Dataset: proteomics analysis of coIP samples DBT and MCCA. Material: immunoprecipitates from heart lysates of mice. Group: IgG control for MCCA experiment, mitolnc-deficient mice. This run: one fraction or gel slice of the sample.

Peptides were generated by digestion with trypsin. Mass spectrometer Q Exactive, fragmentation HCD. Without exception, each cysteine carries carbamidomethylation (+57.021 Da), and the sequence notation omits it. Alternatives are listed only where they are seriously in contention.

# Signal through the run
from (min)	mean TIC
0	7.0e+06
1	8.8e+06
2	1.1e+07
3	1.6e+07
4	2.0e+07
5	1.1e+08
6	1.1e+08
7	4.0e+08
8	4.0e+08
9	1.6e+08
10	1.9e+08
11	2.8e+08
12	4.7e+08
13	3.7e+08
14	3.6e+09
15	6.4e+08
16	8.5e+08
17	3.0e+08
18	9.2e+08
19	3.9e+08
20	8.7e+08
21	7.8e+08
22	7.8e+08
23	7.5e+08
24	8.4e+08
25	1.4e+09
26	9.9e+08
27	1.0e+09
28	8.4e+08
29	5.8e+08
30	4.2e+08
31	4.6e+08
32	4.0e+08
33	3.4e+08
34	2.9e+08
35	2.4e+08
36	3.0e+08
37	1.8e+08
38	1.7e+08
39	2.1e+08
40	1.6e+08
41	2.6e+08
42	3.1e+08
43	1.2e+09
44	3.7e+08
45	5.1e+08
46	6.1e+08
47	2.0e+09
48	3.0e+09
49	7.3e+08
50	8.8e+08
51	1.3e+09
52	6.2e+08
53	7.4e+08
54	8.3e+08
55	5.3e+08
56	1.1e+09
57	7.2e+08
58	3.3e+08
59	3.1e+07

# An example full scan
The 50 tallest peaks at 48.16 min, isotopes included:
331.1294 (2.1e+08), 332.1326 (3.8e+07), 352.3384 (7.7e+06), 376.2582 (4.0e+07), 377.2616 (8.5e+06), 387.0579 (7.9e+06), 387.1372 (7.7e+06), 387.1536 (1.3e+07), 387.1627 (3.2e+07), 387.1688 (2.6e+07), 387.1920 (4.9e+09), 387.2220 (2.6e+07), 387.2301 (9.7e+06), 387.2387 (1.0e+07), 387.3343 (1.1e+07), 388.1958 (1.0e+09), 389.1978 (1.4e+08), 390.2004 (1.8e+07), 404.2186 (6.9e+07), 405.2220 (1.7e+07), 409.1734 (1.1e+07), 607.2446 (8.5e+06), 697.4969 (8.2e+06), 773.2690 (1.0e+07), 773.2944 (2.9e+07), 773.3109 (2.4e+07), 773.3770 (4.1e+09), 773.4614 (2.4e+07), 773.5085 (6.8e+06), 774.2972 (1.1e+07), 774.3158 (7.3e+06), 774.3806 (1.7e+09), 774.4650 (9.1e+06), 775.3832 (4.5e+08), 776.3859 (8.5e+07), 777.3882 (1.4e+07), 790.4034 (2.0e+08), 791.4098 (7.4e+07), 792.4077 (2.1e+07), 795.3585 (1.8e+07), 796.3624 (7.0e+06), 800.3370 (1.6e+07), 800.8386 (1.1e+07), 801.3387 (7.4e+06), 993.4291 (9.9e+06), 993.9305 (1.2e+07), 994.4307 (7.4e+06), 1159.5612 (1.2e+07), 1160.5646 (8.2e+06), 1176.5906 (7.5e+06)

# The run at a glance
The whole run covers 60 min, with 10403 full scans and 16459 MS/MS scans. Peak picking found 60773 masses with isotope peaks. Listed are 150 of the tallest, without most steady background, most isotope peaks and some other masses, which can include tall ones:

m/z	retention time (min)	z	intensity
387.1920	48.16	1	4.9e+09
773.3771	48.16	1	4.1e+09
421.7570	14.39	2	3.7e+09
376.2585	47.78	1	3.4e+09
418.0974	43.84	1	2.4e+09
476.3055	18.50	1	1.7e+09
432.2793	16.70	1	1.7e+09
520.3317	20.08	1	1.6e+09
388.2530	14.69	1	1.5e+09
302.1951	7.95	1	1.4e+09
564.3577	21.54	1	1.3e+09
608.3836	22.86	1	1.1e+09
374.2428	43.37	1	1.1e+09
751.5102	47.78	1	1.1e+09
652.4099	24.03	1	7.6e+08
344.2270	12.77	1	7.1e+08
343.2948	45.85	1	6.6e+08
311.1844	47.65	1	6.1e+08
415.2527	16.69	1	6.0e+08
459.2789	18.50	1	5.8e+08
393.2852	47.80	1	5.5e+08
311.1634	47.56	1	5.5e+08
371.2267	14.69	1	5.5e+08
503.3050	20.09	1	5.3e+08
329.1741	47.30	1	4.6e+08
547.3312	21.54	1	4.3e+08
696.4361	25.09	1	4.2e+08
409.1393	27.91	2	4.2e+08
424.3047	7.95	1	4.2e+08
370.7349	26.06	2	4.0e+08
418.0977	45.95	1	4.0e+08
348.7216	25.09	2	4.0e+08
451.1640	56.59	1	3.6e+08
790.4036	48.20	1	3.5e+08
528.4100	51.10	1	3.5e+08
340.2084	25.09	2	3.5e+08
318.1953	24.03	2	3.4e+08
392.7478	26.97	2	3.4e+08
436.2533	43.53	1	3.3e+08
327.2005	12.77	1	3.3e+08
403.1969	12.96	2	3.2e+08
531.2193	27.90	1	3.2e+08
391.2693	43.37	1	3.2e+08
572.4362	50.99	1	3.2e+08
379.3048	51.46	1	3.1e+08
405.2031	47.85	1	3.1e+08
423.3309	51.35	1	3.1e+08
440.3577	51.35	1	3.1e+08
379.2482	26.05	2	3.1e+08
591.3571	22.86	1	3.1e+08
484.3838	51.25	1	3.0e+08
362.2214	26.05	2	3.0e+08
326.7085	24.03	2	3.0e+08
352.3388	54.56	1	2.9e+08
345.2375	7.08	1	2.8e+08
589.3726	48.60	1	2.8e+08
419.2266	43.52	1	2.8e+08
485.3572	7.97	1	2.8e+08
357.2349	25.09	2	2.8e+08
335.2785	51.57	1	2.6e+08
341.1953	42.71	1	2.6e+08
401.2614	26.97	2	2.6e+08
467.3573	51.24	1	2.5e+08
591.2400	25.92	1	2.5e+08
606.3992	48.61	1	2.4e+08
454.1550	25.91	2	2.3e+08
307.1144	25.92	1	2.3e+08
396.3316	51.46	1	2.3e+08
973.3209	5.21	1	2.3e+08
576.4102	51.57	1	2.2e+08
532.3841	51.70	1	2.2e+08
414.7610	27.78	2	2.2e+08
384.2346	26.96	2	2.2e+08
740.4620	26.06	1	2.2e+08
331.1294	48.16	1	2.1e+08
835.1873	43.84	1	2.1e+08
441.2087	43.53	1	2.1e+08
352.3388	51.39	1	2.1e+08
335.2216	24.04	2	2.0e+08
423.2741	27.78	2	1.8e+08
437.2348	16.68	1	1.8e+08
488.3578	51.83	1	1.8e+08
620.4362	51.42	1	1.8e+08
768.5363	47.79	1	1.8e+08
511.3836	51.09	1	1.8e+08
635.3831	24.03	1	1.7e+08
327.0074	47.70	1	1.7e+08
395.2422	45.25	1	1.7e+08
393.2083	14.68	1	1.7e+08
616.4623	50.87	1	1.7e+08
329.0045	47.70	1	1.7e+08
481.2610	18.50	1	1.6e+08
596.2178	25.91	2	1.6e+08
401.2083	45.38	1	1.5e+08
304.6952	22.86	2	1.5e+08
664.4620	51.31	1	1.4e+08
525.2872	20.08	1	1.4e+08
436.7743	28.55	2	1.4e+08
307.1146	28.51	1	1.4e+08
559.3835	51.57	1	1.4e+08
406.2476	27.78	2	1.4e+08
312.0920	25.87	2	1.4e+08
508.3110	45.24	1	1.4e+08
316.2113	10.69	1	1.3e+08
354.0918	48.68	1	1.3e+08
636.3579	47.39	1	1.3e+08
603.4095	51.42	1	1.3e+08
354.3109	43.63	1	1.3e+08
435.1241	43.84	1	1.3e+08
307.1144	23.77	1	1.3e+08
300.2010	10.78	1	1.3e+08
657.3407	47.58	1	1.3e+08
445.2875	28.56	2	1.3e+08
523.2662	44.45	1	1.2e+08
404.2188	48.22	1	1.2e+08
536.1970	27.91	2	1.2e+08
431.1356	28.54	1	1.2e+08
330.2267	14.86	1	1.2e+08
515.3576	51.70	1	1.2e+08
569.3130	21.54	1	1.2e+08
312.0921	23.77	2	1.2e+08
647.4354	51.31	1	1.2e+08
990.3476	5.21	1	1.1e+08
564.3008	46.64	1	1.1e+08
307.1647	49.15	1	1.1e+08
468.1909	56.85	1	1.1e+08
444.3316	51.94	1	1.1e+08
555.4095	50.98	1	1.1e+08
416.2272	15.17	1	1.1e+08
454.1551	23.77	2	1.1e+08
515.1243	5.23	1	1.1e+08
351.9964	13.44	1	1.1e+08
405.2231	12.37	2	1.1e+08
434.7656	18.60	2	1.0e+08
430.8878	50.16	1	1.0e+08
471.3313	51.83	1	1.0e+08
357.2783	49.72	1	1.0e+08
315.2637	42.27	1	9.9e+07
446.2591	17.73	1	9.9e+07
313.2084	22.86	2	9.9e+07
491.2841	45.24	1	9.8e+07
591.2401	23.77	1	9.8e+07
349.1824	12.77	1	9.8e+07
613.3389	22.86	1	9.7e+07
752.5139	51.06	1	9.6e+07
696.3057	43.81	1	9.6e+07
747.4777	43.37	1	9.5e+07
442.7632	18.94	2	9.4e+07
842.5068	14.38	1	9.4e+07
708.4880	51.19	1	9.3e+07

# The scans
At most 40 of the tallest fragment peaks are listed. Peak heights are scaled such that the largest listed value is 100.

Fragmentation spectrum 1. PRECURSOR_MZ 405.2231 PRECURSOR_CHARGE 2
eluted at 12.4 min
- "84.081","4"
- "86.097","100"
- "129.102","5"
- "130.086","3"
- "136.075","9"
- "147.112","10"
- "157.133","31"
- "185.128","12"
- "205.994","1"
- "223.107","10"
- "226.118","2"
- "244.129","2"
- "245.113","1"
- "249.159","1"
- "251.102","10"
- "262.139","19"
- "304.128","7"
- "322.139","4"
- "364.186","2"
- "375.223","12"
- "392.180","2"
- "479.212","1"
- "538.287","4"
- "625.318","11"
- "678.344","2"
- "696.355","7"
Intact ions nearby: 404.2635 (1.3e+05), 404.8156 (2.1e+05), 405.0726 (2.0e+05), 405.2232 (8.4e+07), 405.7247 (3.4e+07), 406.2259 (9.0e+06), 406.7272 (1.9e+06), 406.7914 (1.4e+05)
Top candidate: LASYLDK (high)
Assigned peaks:
m/z 84.081: immonium K-NH3
m/z 86.097: immonium L/I
m/z 129.102: y1-H2O
m/z 130.086: y1-NH3
m/z 136.075: immonium Y
m/z 147.112: y1
m/z 157.133: a2
m/z 185.128: b2
m/z 223.107: int(SY-CO)
m/z 244.129: y2-H2O
m/z 245.113: y2-NH3
m/z 251.102: int(SY)
m/z 262.139: y2
m/z 304.128: int(ASY-H2O)
m/z 322.139: int(ASY)
m/z 364.186: int(SYL)
m/z 375.223: y3
m/z 392.180: int(YLD)
m/z 479.212: int(SYLD)
m/z 538.287: y4
m/z 625.318: y5
m/z 678.344: y6-H2O
m/z 696.355: y6

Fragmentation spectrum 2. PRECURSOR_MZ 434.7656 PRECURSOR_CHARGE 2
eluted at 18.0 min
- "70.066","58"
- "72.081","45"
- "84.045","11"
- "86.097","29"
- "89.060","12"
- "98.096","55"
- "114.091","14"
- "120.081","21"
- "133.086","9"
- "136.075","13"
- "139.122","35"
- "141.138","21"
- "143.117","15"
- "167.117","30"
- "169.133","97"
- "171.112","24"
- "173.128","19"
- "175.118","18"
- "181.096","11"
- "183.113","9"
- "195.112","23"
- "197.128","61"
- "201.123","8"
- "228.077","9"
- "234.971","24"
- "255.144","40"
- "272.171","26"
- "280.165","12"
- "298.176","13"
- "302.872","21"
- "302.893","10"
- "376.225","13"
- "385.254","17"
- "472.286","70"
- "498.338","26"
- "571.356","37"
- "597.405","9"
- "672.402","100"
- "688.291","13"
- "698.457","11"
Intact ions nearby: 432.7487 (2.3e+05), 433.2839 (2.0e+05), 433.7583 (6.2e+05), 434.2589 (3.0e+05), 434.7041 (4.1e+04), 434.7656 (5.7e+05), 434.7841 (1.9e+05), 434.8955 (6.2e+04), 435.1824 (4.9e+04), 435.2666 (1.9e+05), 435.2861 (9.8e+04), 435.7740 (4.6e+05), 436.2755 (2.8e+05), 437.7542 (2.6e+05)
Top candidate: LSPVISPR (fairly high)
Assigned peaks:
m/z 70.066: immonium P
m/z 72.081: immonium V
m/z 86.097: immonium L/I
m/z 173.128: a2
m/z 175.118: y1
m/z 183.113: b2-H2O
m/z 201.123: b2
m/z 255.144: y2-NH3
m/z 272.171: y2
m/z 280.165: b3-H2O
m/z 298.176: b3
m/z 472.286: y4
m/z 571.356: y5

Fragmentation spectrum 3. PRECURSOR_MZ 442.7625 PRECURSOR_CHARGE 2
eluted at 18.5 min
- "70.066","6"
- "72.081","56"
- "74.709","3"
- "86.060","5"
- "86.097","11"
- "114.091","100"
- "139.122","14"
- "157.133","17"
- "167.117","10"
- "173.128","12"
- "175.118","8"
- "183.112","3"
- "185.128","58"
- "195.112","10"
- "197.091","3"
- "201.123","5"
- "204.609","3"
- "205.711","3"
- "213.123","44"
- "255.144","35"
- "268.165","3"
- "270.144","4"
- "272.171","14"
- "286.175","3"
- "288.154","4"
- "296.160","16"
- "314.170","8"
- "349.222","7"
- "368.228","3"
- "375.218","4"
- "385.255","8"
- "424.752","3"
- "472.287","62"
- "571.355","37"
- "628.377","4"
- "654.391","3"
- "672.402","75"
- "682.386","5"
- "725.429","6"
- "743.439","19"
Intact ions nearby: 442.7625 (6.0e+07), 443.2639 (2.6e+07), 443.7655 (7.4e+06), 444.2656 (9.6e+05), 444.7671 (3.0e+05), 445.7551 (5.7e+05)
Top candidate: (+42.01)-VATVSLPR (fairly high)
Assigned peaks:
m/z 70.066: immonium P
m/z 72.081: immonium V
m/z 86.097: immonium L/I
m/z 114.091: a1
m/z 173.128: int(TV-CO)
m/z 175.118: y1
m/z 183.112: int(TV-H2O)
m/z 185.128: a2
m/z 195.112: b2-H2O
m/z 201.123: int(TV)
m/z 213.123: b2
m/z 255.144: y2-NH3
m/z 270.144: int(TVS-H2O)
m/z 272.171: y2
m/z 286.175: a3
m/z 288.154: int(TVS)
m/z 296.160: b3-H2O
m/z 314.170: b3
m/z 368.228: y3-NH3
m/z 385.255: y3
m/z 472.287: y4
m/z 571.355: y5
m/z 654.391: y6-H2O
m/z 672.402: y6
m/z 725.429: y7-H2O
m/z 743.439: y7

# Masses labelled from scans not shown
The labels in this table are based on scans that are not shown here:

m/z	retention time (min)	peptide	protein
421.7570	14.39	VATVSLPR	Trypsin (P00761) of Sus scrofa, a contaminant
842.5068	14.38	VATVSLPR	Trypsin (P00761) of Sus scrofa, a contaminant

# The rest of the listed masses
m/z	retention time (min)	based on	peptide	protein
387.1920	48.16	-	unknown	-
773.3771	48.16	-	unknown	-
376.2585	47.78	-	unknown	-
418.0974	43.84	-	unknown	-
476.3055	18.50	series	probably a PEG-type polymer or detergent, one of a series 44.026 Da apart in neutral mass	-
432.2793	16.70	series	probably a PEG-type polymer or detergent, one of a series 44.026 Da apart in neutral mass	-
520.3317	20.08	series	probably a PEG-type polymer or detergent, one of a series 44.026 Da apart in neutral mass	-
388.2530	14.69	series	probably a PEG-type polymer or detergent, one of a series 44.026 Da apart in neutral mass	-
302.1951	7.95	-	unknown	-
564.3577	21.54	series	probably a PEG-type polymer or detergent, one of a series 44.026 Da apart in neutral mass	-
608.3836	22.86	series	probably a PEG-type polymer or detergent, one of a series 44.026 Da apart in neutral mass	-
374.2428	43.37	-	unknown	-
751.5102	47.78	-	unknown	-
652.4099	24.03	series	probably a PEG-type polymer or detergent, one of a series 44.026 Da apart in neutral mass	-
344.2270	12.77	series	probably a PEG-type polymer or detergent, one of a series 44.026 Da apart in neutral mass	-
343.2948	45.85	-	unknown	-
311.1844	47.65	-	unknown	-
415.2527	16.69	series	probably a PEG-type polymer or detergent, one of a series 44.026 Da apart in neutral mass	-
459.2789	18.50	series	probably a PEG-type polymer or detergent, one of a series 44.026 Da apart in neutral mass	-
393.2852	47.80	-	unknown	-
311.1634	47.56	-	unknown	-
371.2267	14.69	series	probably a PEG-type polymer or detergent, one of a series 44.026 Da apart in neutral mass	-
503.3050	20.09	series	probably a PEG-type polymer or detergent, one of a series 44.026 Da apart in neutral mass	-
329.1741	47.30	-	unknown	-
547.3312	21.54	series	probably a PEG-type polymer or detergent, one of a series 44.026 Da apart in neutral mass	-
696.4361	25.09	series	probably a PEG-type polymer or detergent, one of a series 44.026 Da apart in neutral mass	-
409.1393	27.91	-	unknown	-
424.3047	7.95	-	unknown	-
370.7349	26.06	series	probably a PEG-type polymer or detergent, one of a series 44.026 Da apart in neutral mass	-
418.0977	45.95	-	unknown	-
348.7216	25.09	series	probably a PEG-type polymer or detergent, one of a series 44.026 Da apart in neutral mass	-
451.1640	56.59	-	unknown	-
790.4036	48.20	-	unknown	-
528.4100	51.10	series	probably a PEG-type polymer or detergent, one of a series 44.026 Da apart in neutral mass	-
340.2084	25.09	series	probably a PEG-type polymer or detergent, one of a series 44.026 Da apart in neutral mass	-
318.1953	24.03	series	probably a PEG-type polymer or detergent, one of a series 44.026 Da apart in neutral mass	-
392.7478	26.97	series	probably a PEG-type polymer or detergent, one of a series 44.026 Da apart in neutral mass	-
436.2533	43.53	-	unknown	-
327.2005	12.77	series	probably a PEG-type polymer or detergent, one of a series 44.026 Da apart in neutral mass	-
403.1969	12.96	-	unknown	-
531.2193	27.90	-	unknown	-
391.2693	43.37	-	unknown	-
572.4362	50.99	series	probably a PEG-type polymer or detergent, one of a series 44.026 Da apart in neutral mass	-
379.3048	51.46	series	probably a PEG-type polymer or detergent, one of a series 44.026 Da apart in neutral mass	-
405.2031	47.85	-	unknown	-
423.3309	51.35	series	probably a PEG-type polymer or detergent, one of a series 44.026 Da apart in neutral mass	-
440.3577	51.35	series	probably a PEG-type polymer or detergent, one of a series 44.026 Da apart in neutral mass	-
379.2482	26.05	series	probably a PEG-type polymer or detergent, one of a series 44.026 Da apart in neutral mass	-
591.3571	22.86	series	probably a PEG-type polymer or detergent, one of a series 44.026 Da apart in neutral mass	-
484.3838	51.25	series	probably a PEG-type polymer or detergent, one of a series 44.026 Da apart in neutral mass	-
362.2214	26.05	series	probably a PEG-type polymer or detergent, one of a series 44.026 Da apart in neutral mass	-
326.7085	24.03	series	probably a PEG-type polymer or detergent, one of a series 44.026 Da apart in neutral mass	-
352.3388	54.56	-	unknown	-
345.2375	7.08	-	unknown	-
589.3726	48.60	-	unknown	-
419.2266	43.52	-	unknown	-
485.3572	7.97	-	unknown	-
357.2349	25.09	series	probably a PEG-type polymer or detergent, one of a series 44.026 Da apart in neutral mass	-
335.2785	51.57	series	probably a PEG-type polymer or detergent, one of a series 44.026 Da apart in neutral mass	-
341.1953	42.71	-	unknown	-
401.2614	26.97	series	probably a PEG-type polymer or detergent, one of a series 44.026 Da apart in neutral mass	-
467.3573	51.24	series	probably a PEG-type polymer or detergent, one of a series 44.026 Da apart in neutral mass	-
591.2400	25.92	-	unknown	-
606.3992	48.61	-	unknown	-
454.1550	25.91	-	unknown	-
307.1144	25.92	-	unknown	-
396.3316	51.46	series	probably a PEG-type polymer or detergent, one of a series 44.026 Da apart in neutral mass	-
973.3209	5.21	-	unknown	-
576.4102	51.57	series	probably a PEG-type polymer or detergent, one of a series 44.026 Da apart in neutral mass	-
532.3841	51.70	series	probably a PEG-type polymer or detergent, one of a series 44.026 Da apart in neutral mass	-
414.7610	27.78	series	probably a PEG-type polymer or detergent, one of a series 44.026 Da apart in neutral mass	-
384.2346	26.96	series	probably a PEG-type polymer or detergent, one of a series 44.026 Da apart in neutral mass	-
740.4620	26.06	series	probably a PEG-type polymer or detergent, one of a series 44.026 Da apart in neutral mass	-
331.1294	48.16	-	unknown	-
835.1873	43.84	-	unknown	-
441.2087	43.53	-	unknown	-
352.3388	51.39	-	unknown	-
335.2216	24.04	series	probably a PEG-type polymer or detergent, one of a series 44.026 Da apart in neutral mass	-
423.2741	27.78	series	probably a PEG-type polymer or detergent, one of a series 44.026 Da apart in neutral mass	-
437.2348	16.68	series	probably a PEG-type polymer or detergent, one of a series 44.026 Da apart in neutral mass	-
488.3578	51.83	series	probably a PEG-type polymer or detergent, one of a series 44.026 Da apart in neutral mass	-
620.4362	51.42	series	probably a PEG-type polymer or detergent, one of a series 44.026 Da apart in neutral mass	-
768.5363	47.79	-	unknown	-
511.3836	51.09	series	probably a PEG-type polymer or detergent, one of a series 44.026 Da apart in neutral mass	-
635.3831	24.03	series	probably a PEG-type polymer or detergent, one of a series 44.026 Da apart in neutral mass	-
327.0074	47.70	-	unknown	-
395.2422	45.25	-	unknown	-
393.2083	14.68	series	probably a PEG-type polymer or detergent, one of a series 44.026 Da apart in neutral mass	-
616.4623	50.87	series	probably a PEG-type polymer or detergent, one of a series 44.026 Da apart in neutral mass	-
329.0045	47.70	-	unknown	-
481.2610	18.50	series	probably a PEG-type polymer or detergent, one of a series 44.026 Da apart in neutral mass	-
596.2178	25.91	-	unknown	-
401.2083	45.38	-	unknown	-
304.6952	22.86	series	probably a PEG-type polymer or detergent, one of a series 44.026 Da apart in neutral mass	-
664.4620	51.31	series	probably a PEG-type polymer or detergent, one of a series 44.026 Da apart in neutral mass	-
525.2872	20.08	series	probably a PEG-type polymer or detergent, one of a series 44.026 Da apart in neutral mass	-
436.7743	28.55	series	probably a PEG-type polymer or detergent, one of a series 44.026 Da apart in neutral mass	-
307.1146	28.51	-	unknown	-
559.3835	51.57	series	probably a PEG-type polymer or detergent, one of a series 44.026 Da apart in neutral mass	-
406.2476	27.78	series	probably a PEG-type polymer or detergent, one of a series 44.026 Da apart in neutral mass	-
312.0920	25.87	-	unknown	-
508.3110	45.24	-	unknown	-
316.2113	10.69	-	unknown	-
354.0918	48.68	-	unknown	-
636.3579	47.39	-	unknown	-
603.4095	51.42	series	probably a PEG-type polymer or detergent, one of a series 44.026 Da apart in neutral mass	-
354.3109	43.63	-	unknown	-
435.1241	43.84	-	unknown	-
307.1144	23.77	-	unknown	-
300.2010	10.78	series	probably a PEG-type polymer or detergent, one of a series 44.026 Da apart in neutral mass	-
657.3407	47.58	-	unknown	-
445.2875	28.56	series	probably a PEG-type polymer or detergent, one of a series 44.026 Da apart in neutral mass	-
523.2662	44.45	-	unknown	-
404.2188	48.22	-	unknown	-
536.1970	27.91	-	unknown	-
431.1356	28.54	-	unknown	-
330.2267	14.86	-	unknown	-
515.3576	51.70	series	probably a PEG-type polymer or detergent, one of a series 44.026 Da apart in neutral mass	-
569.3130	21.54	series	probably a PEG-type polymer or detergent, one of a series 44.026 Da apart in neutral mass	-
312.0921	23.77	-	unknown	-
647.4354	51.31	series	probably a PEG-type polymer or detergent, one of a series 44.026 Da apart in neutral mass	-
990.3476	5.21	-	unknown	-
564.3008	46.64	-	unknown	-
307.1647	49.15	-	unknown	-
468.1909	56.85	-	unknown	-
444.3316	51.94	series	probably a PEG-type polymer or detergent, one of a series 44.026 Da apart in neutral mass	-
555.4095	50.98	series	probably a PEG-type polymer or detergent, one of a series 44.026 Da apart in neutral mass	-
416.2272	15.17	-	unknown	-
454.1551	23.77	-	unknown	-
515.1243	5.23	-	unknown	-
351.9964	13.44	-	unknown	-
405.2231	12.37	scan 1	LASYLDK	KRT10 of Homo sapiens (or a close relative), a contaminant
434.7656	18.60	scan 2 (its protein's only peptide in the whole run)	LSPVISPR	Pde4d (rests on one peptide)
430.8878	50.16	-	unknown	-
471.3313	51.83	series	probably a PEG-type polymer or detergent, one of a series 44.026 Da apart in neutral mass	-
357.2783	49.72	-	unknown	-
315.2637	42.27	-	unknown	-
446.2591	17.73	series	probably a PEG-type polymer or detergent, one of a series 44.026 Da apart in neutral mass	-
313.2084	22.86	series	probably a PEG-type polymer or detergent, one of a series 44.026 Da apart in neutral mass	-
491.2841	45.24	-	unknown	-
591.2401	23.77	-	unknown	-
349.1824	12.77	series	probably a PEG-type polymer or detergent, one of a series 44.026 Da apart in neutral mass	-
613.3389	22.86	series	probably a PEG-type polymer or detergent, one of a series 44.026 Da apart in neutral mass	-
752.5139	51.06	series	probably a PEG-type polymer or detergent, one of a series 44.026 Da apart in neutral mass	-
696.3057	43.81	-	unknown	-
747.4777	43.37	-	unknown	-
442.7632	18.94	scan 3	(+42.01)-VATVSLPR	Trypsin (P00761) of Sus scrofa, a contaminant
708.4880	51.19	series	probably a PEG-type polymer or detergent, one of a series 44.026 Da apart in neutral mass	-

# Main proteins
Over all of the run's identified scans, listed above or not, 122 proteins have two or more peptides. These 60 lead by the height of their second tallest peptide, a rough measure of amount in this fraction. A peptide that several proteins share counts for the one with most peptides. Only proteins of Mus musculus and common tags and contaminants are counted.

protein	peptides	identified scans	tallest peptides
Keratin, type I cytoskeletal 10 (KRT10, P13645, Homo sapiens), a common contaminant	29	125	1.1e+08 6.0e+07 1.7e+07
Keratin, type II cytoskeletal 1 (KRT1, P04264, Homo sapiens), a common contaminant	37	170	5.1e+07 4.8e+07 4.0e+07
Trypsin (P00761, Sus scrofa), a common contaminant	7	114	3.7e+09 4.6e+07 4.6e+06
Cytochrome c oxidase subunit NDUFA4 (Ndufa4, Q62425)	7	30	6.4e+07 2.5e+07 1.1e+07
Keratin, type II cytoskeletal 2 epidermal (KRT2, P35908, Homo sapiens), a common contaminant	23	62	3.0e+07 2.0e+07 1.7e+07
Keratin, type I cytoskeletal 9 (KRT9, P35527, Homo sapiens), a common contaminant	23	80	2.3e+07 1.7e+07 1.0e+07
ATP synthase peripheral stalk subunit OSCP, mitochondrial (Atp5po, Q9DB20)	14	47	1.3e+07 1.1e+07 8.4e+06
Igk protein (Igk, Q58EU8)	19	44	5.6e+07 1.1e+07 6.1e+06
Myosin light polypeptide 6 (Myl6, Q60605)	9	38	1.3e+07 8.2e+06 5.3e+06
Alpha-crystallin B chain (Cryab, P23927)	14	42	1.2e+07 7.4e+06 3.9e+06
Cytochrome c oxidase subunit 2 (Mtco2, P00405)	5	10	9.9e+06 6.4e+06 3.7e+06
Myoglobin (Mb, P04247)	9	38	5.9e+06 5.0e+06 2.8e+06
Immunoglobulin G-binding protein G (spg, P06654, Streptococcus sp.), a common contaminant	5	17	6.2e+06 4.9e+06 3.7e+06
Myosin regulatory light chain 12B (Myl12b, Q3THE2)	7	23	1.5e+07 4.5e+06 2.7e+06
Thioredoxin-dependent peroxide reductase, mitochondrial (Prdx3, P20108)	5	9	7.6e+06 4.4e+06 7.1e+05
Cytochrome b-c1 complex subunit 8 (Uqcrq, Q9CQ69)	4	15	3.9e+06 3.9e+06 1.8e+06
ADP/ATP translocase 1 (Slc25a4, P48962)	9	13	8.5e+06 3.6e+06 2.1e+06
Hemoglobin subunit beta-1 (Hbb-b1, P02088)	8	21	6.1e+06 3.4e+06 2.8e+06
Hemoglobin subunit alpha (Hba, P01942)	6	16	9.7e+06 3.4e+06 1.1e+06
Myosin regulatory light chain 2, ventricular/cardiac muscle isoform (Myl2, P51667)	9	10	3.3e+06 3.2e+06 2.4e+06
ATP synthase peripheral stalk subunit b, mitochondrial (Atp5pb, Q9CQQ7)	6	10	1.9e+07 3.2e+06 1.9e+06
Fatty acid-binding protein, heart (Fabp3, P11404)	6	8	5.3e+06 2.6e+06 1.7e+06
Small ribosomal subunit protein uS17 (Rps11, P62281)	3	3	2.8e+06 2.5e+06 8.0e+05
Immunoglobulin kappa chain variable 6-17 (Igkv6-17, P01633)	2	2	8.8e+06 2.4e+06
ATP synthase F(1) complex subunit delta, mitochondrial (Atp5f1d, Q9D3D9)	2	3	5.5e+06 2.2e+06
Keratin, type II cytoskeletal 5 (KRT5, P13647, Homo sapiens), a common contaminant	15	22	3.4e+06 2.1e+06 1.4e+06
H2B.U histone 2 (H2bu2, Q9D2U9) (or a close relative)	4	7	2.6e+06 1.9e+06 4.7e+05
ATP synthase F(0) complex subunit g, mitochondrial (Atp5mg, Q9CPQ8)	4	11	2.0e+06 1.8e+06 7.4e+05
Glyceraldehyde-3-phosphate dehydrogenase (Gapdh, P16858)	2	2	1.7e+06 1.6e+06
Troponin C, slow skeletal and cardiac muscles (Tnnc1, P19123)	6	10	1.7e+06 1.5e+06 1.2e+06
Dermatopontin (Dpt, Q9QZZ6)	2	3	9.4e+06 1.5e+06
Beta-casein (CSN2, P02666, Bos taurus), a common contaminant	2	2	1.8e+06 1.5e+06
Peroxiredoxin-1 (Prdx1, P35700)	6	11	3.7e+06 1.4e+06 1.3e+06
Adenylate kinase isoenzyme 1 (Ak1, Q9R0Y5)	6	10	5.1e+06 1.3e+06 6.5e+05
Immunoglobulin J chain (Jchain, P01592)	4	9	1.9e+06 1.3e+06 8.2e+05
Small ribosomal subunit protein uS11 (Rps14, P62264)	3	5	3.9e+06 1.3e+06 4.5e+05
Keratin, type I cytoskeletal 14 (KRT14, P02533, Homo sapiens), a common contaminant	7	12	1.4e+06 1.2e+06 1.1e+06
Histone H4 (H4c1, P62806)	3	6	2.3e+06 1.2e+06 4.4e+05
Cysteine and glycine-rich protein 3 (Csrp3, P50462)	6	12	1.3e+06 1.1e+06 8.9e+05
Histone H2A.J (H2aj, Q8R1M2) (or a close relative)	5	7	2.4e+06 1.1e+06 1.1e+06
Igh protein (Igh, Q6PJA7) (or a close relative)	4	6	1.3e+07 1.1e+06 4.3e+05
Ighg protein (Ighg, Q91Z05)	5	5	1.8e+06 1.1e+06 4.1e+05
Heat shock protein HSP 90-beta (Hsp90ab1, P11499) (or a close relative)	2	2	1.2e+06 1.1e+06
Small ribosomal subunit protein bS6m (Mrps6, P58064)	2	2	1.4e+06 1.1e+06
Ras-related protein Rab-10 (Rab10, P61027)	6	8	1.1e+06 1.0e+06 9.1e+05
Large ribosomal subunit protein eL28 (Rpl28, P41105)	5	6	3.4e+06 1.0e+06 7.0e+05
Peroxiredoxin-2 (Prdx2, Q61171)	4	5	4.1e+06 1.0e+06 7.3e+05
Mitochondrial fission process protein 1 (Mtfp1, Q9CRB8)	3	5	1.9e+06 9.9e+05 6.9e+05
Igh protein (Igh, Q58E56)	5	11	1.5e+07 9.6e+05 8.8e+05
Mitochondrial pyruvate carrier 2 (Mpc2, Q9D023)	6	13	1.4e+06 9.4e+05 8.9e+05
Histone H3.3 (H3-3a, P84244) (or a close relative)	2	3	1.8e+06 9.2e+05
NADH dehydrogenase [ubiquinone] iron-sulfur protein 7, mitochondrial (Ndufs7, Q9DC70)	3	4	3.1e+06 8.9e+05 2.0e+05
Ras-related protein Rab-2A (Rab2a, P53994)	3	4	1.4e+06 8.7e+05 5.5e+05
Albumin (ALB, P02769, Bos taurus), a common contaminant	4	5	1.6e+06 8.2e+05 7.0e+05
Large ribosomal subunit protein eL33 (Rpl35a, O55142)	3	4	3.4e+06 8.2e+05 2.0e+05
NADH dehydrogenase [ubiquinone] 1 alpha subcomplex subunit 2 (Ndufa2, Q9CQ75)	2	2	9.7e+05 8.2e+05
Small ribosomal subunit protein uS15 (Rps13, P62301)	2	3	2.2e+06 7.8e+05
Large ribosomal subunit protein uL24 (Rpl26, P61255)	2	2	1.2e+06 7.8e+05
ATP synthase peripheral stalk subunit d, mitochondrial (Atp5pd, Q9DCX2)	9	12	7.3e+06 7.6e+05 6.9e+05
Acyl-coenzyme A thioesterase 13 (Acot13, Q9CQR4)	2	4	5.2e+06 7.5e+05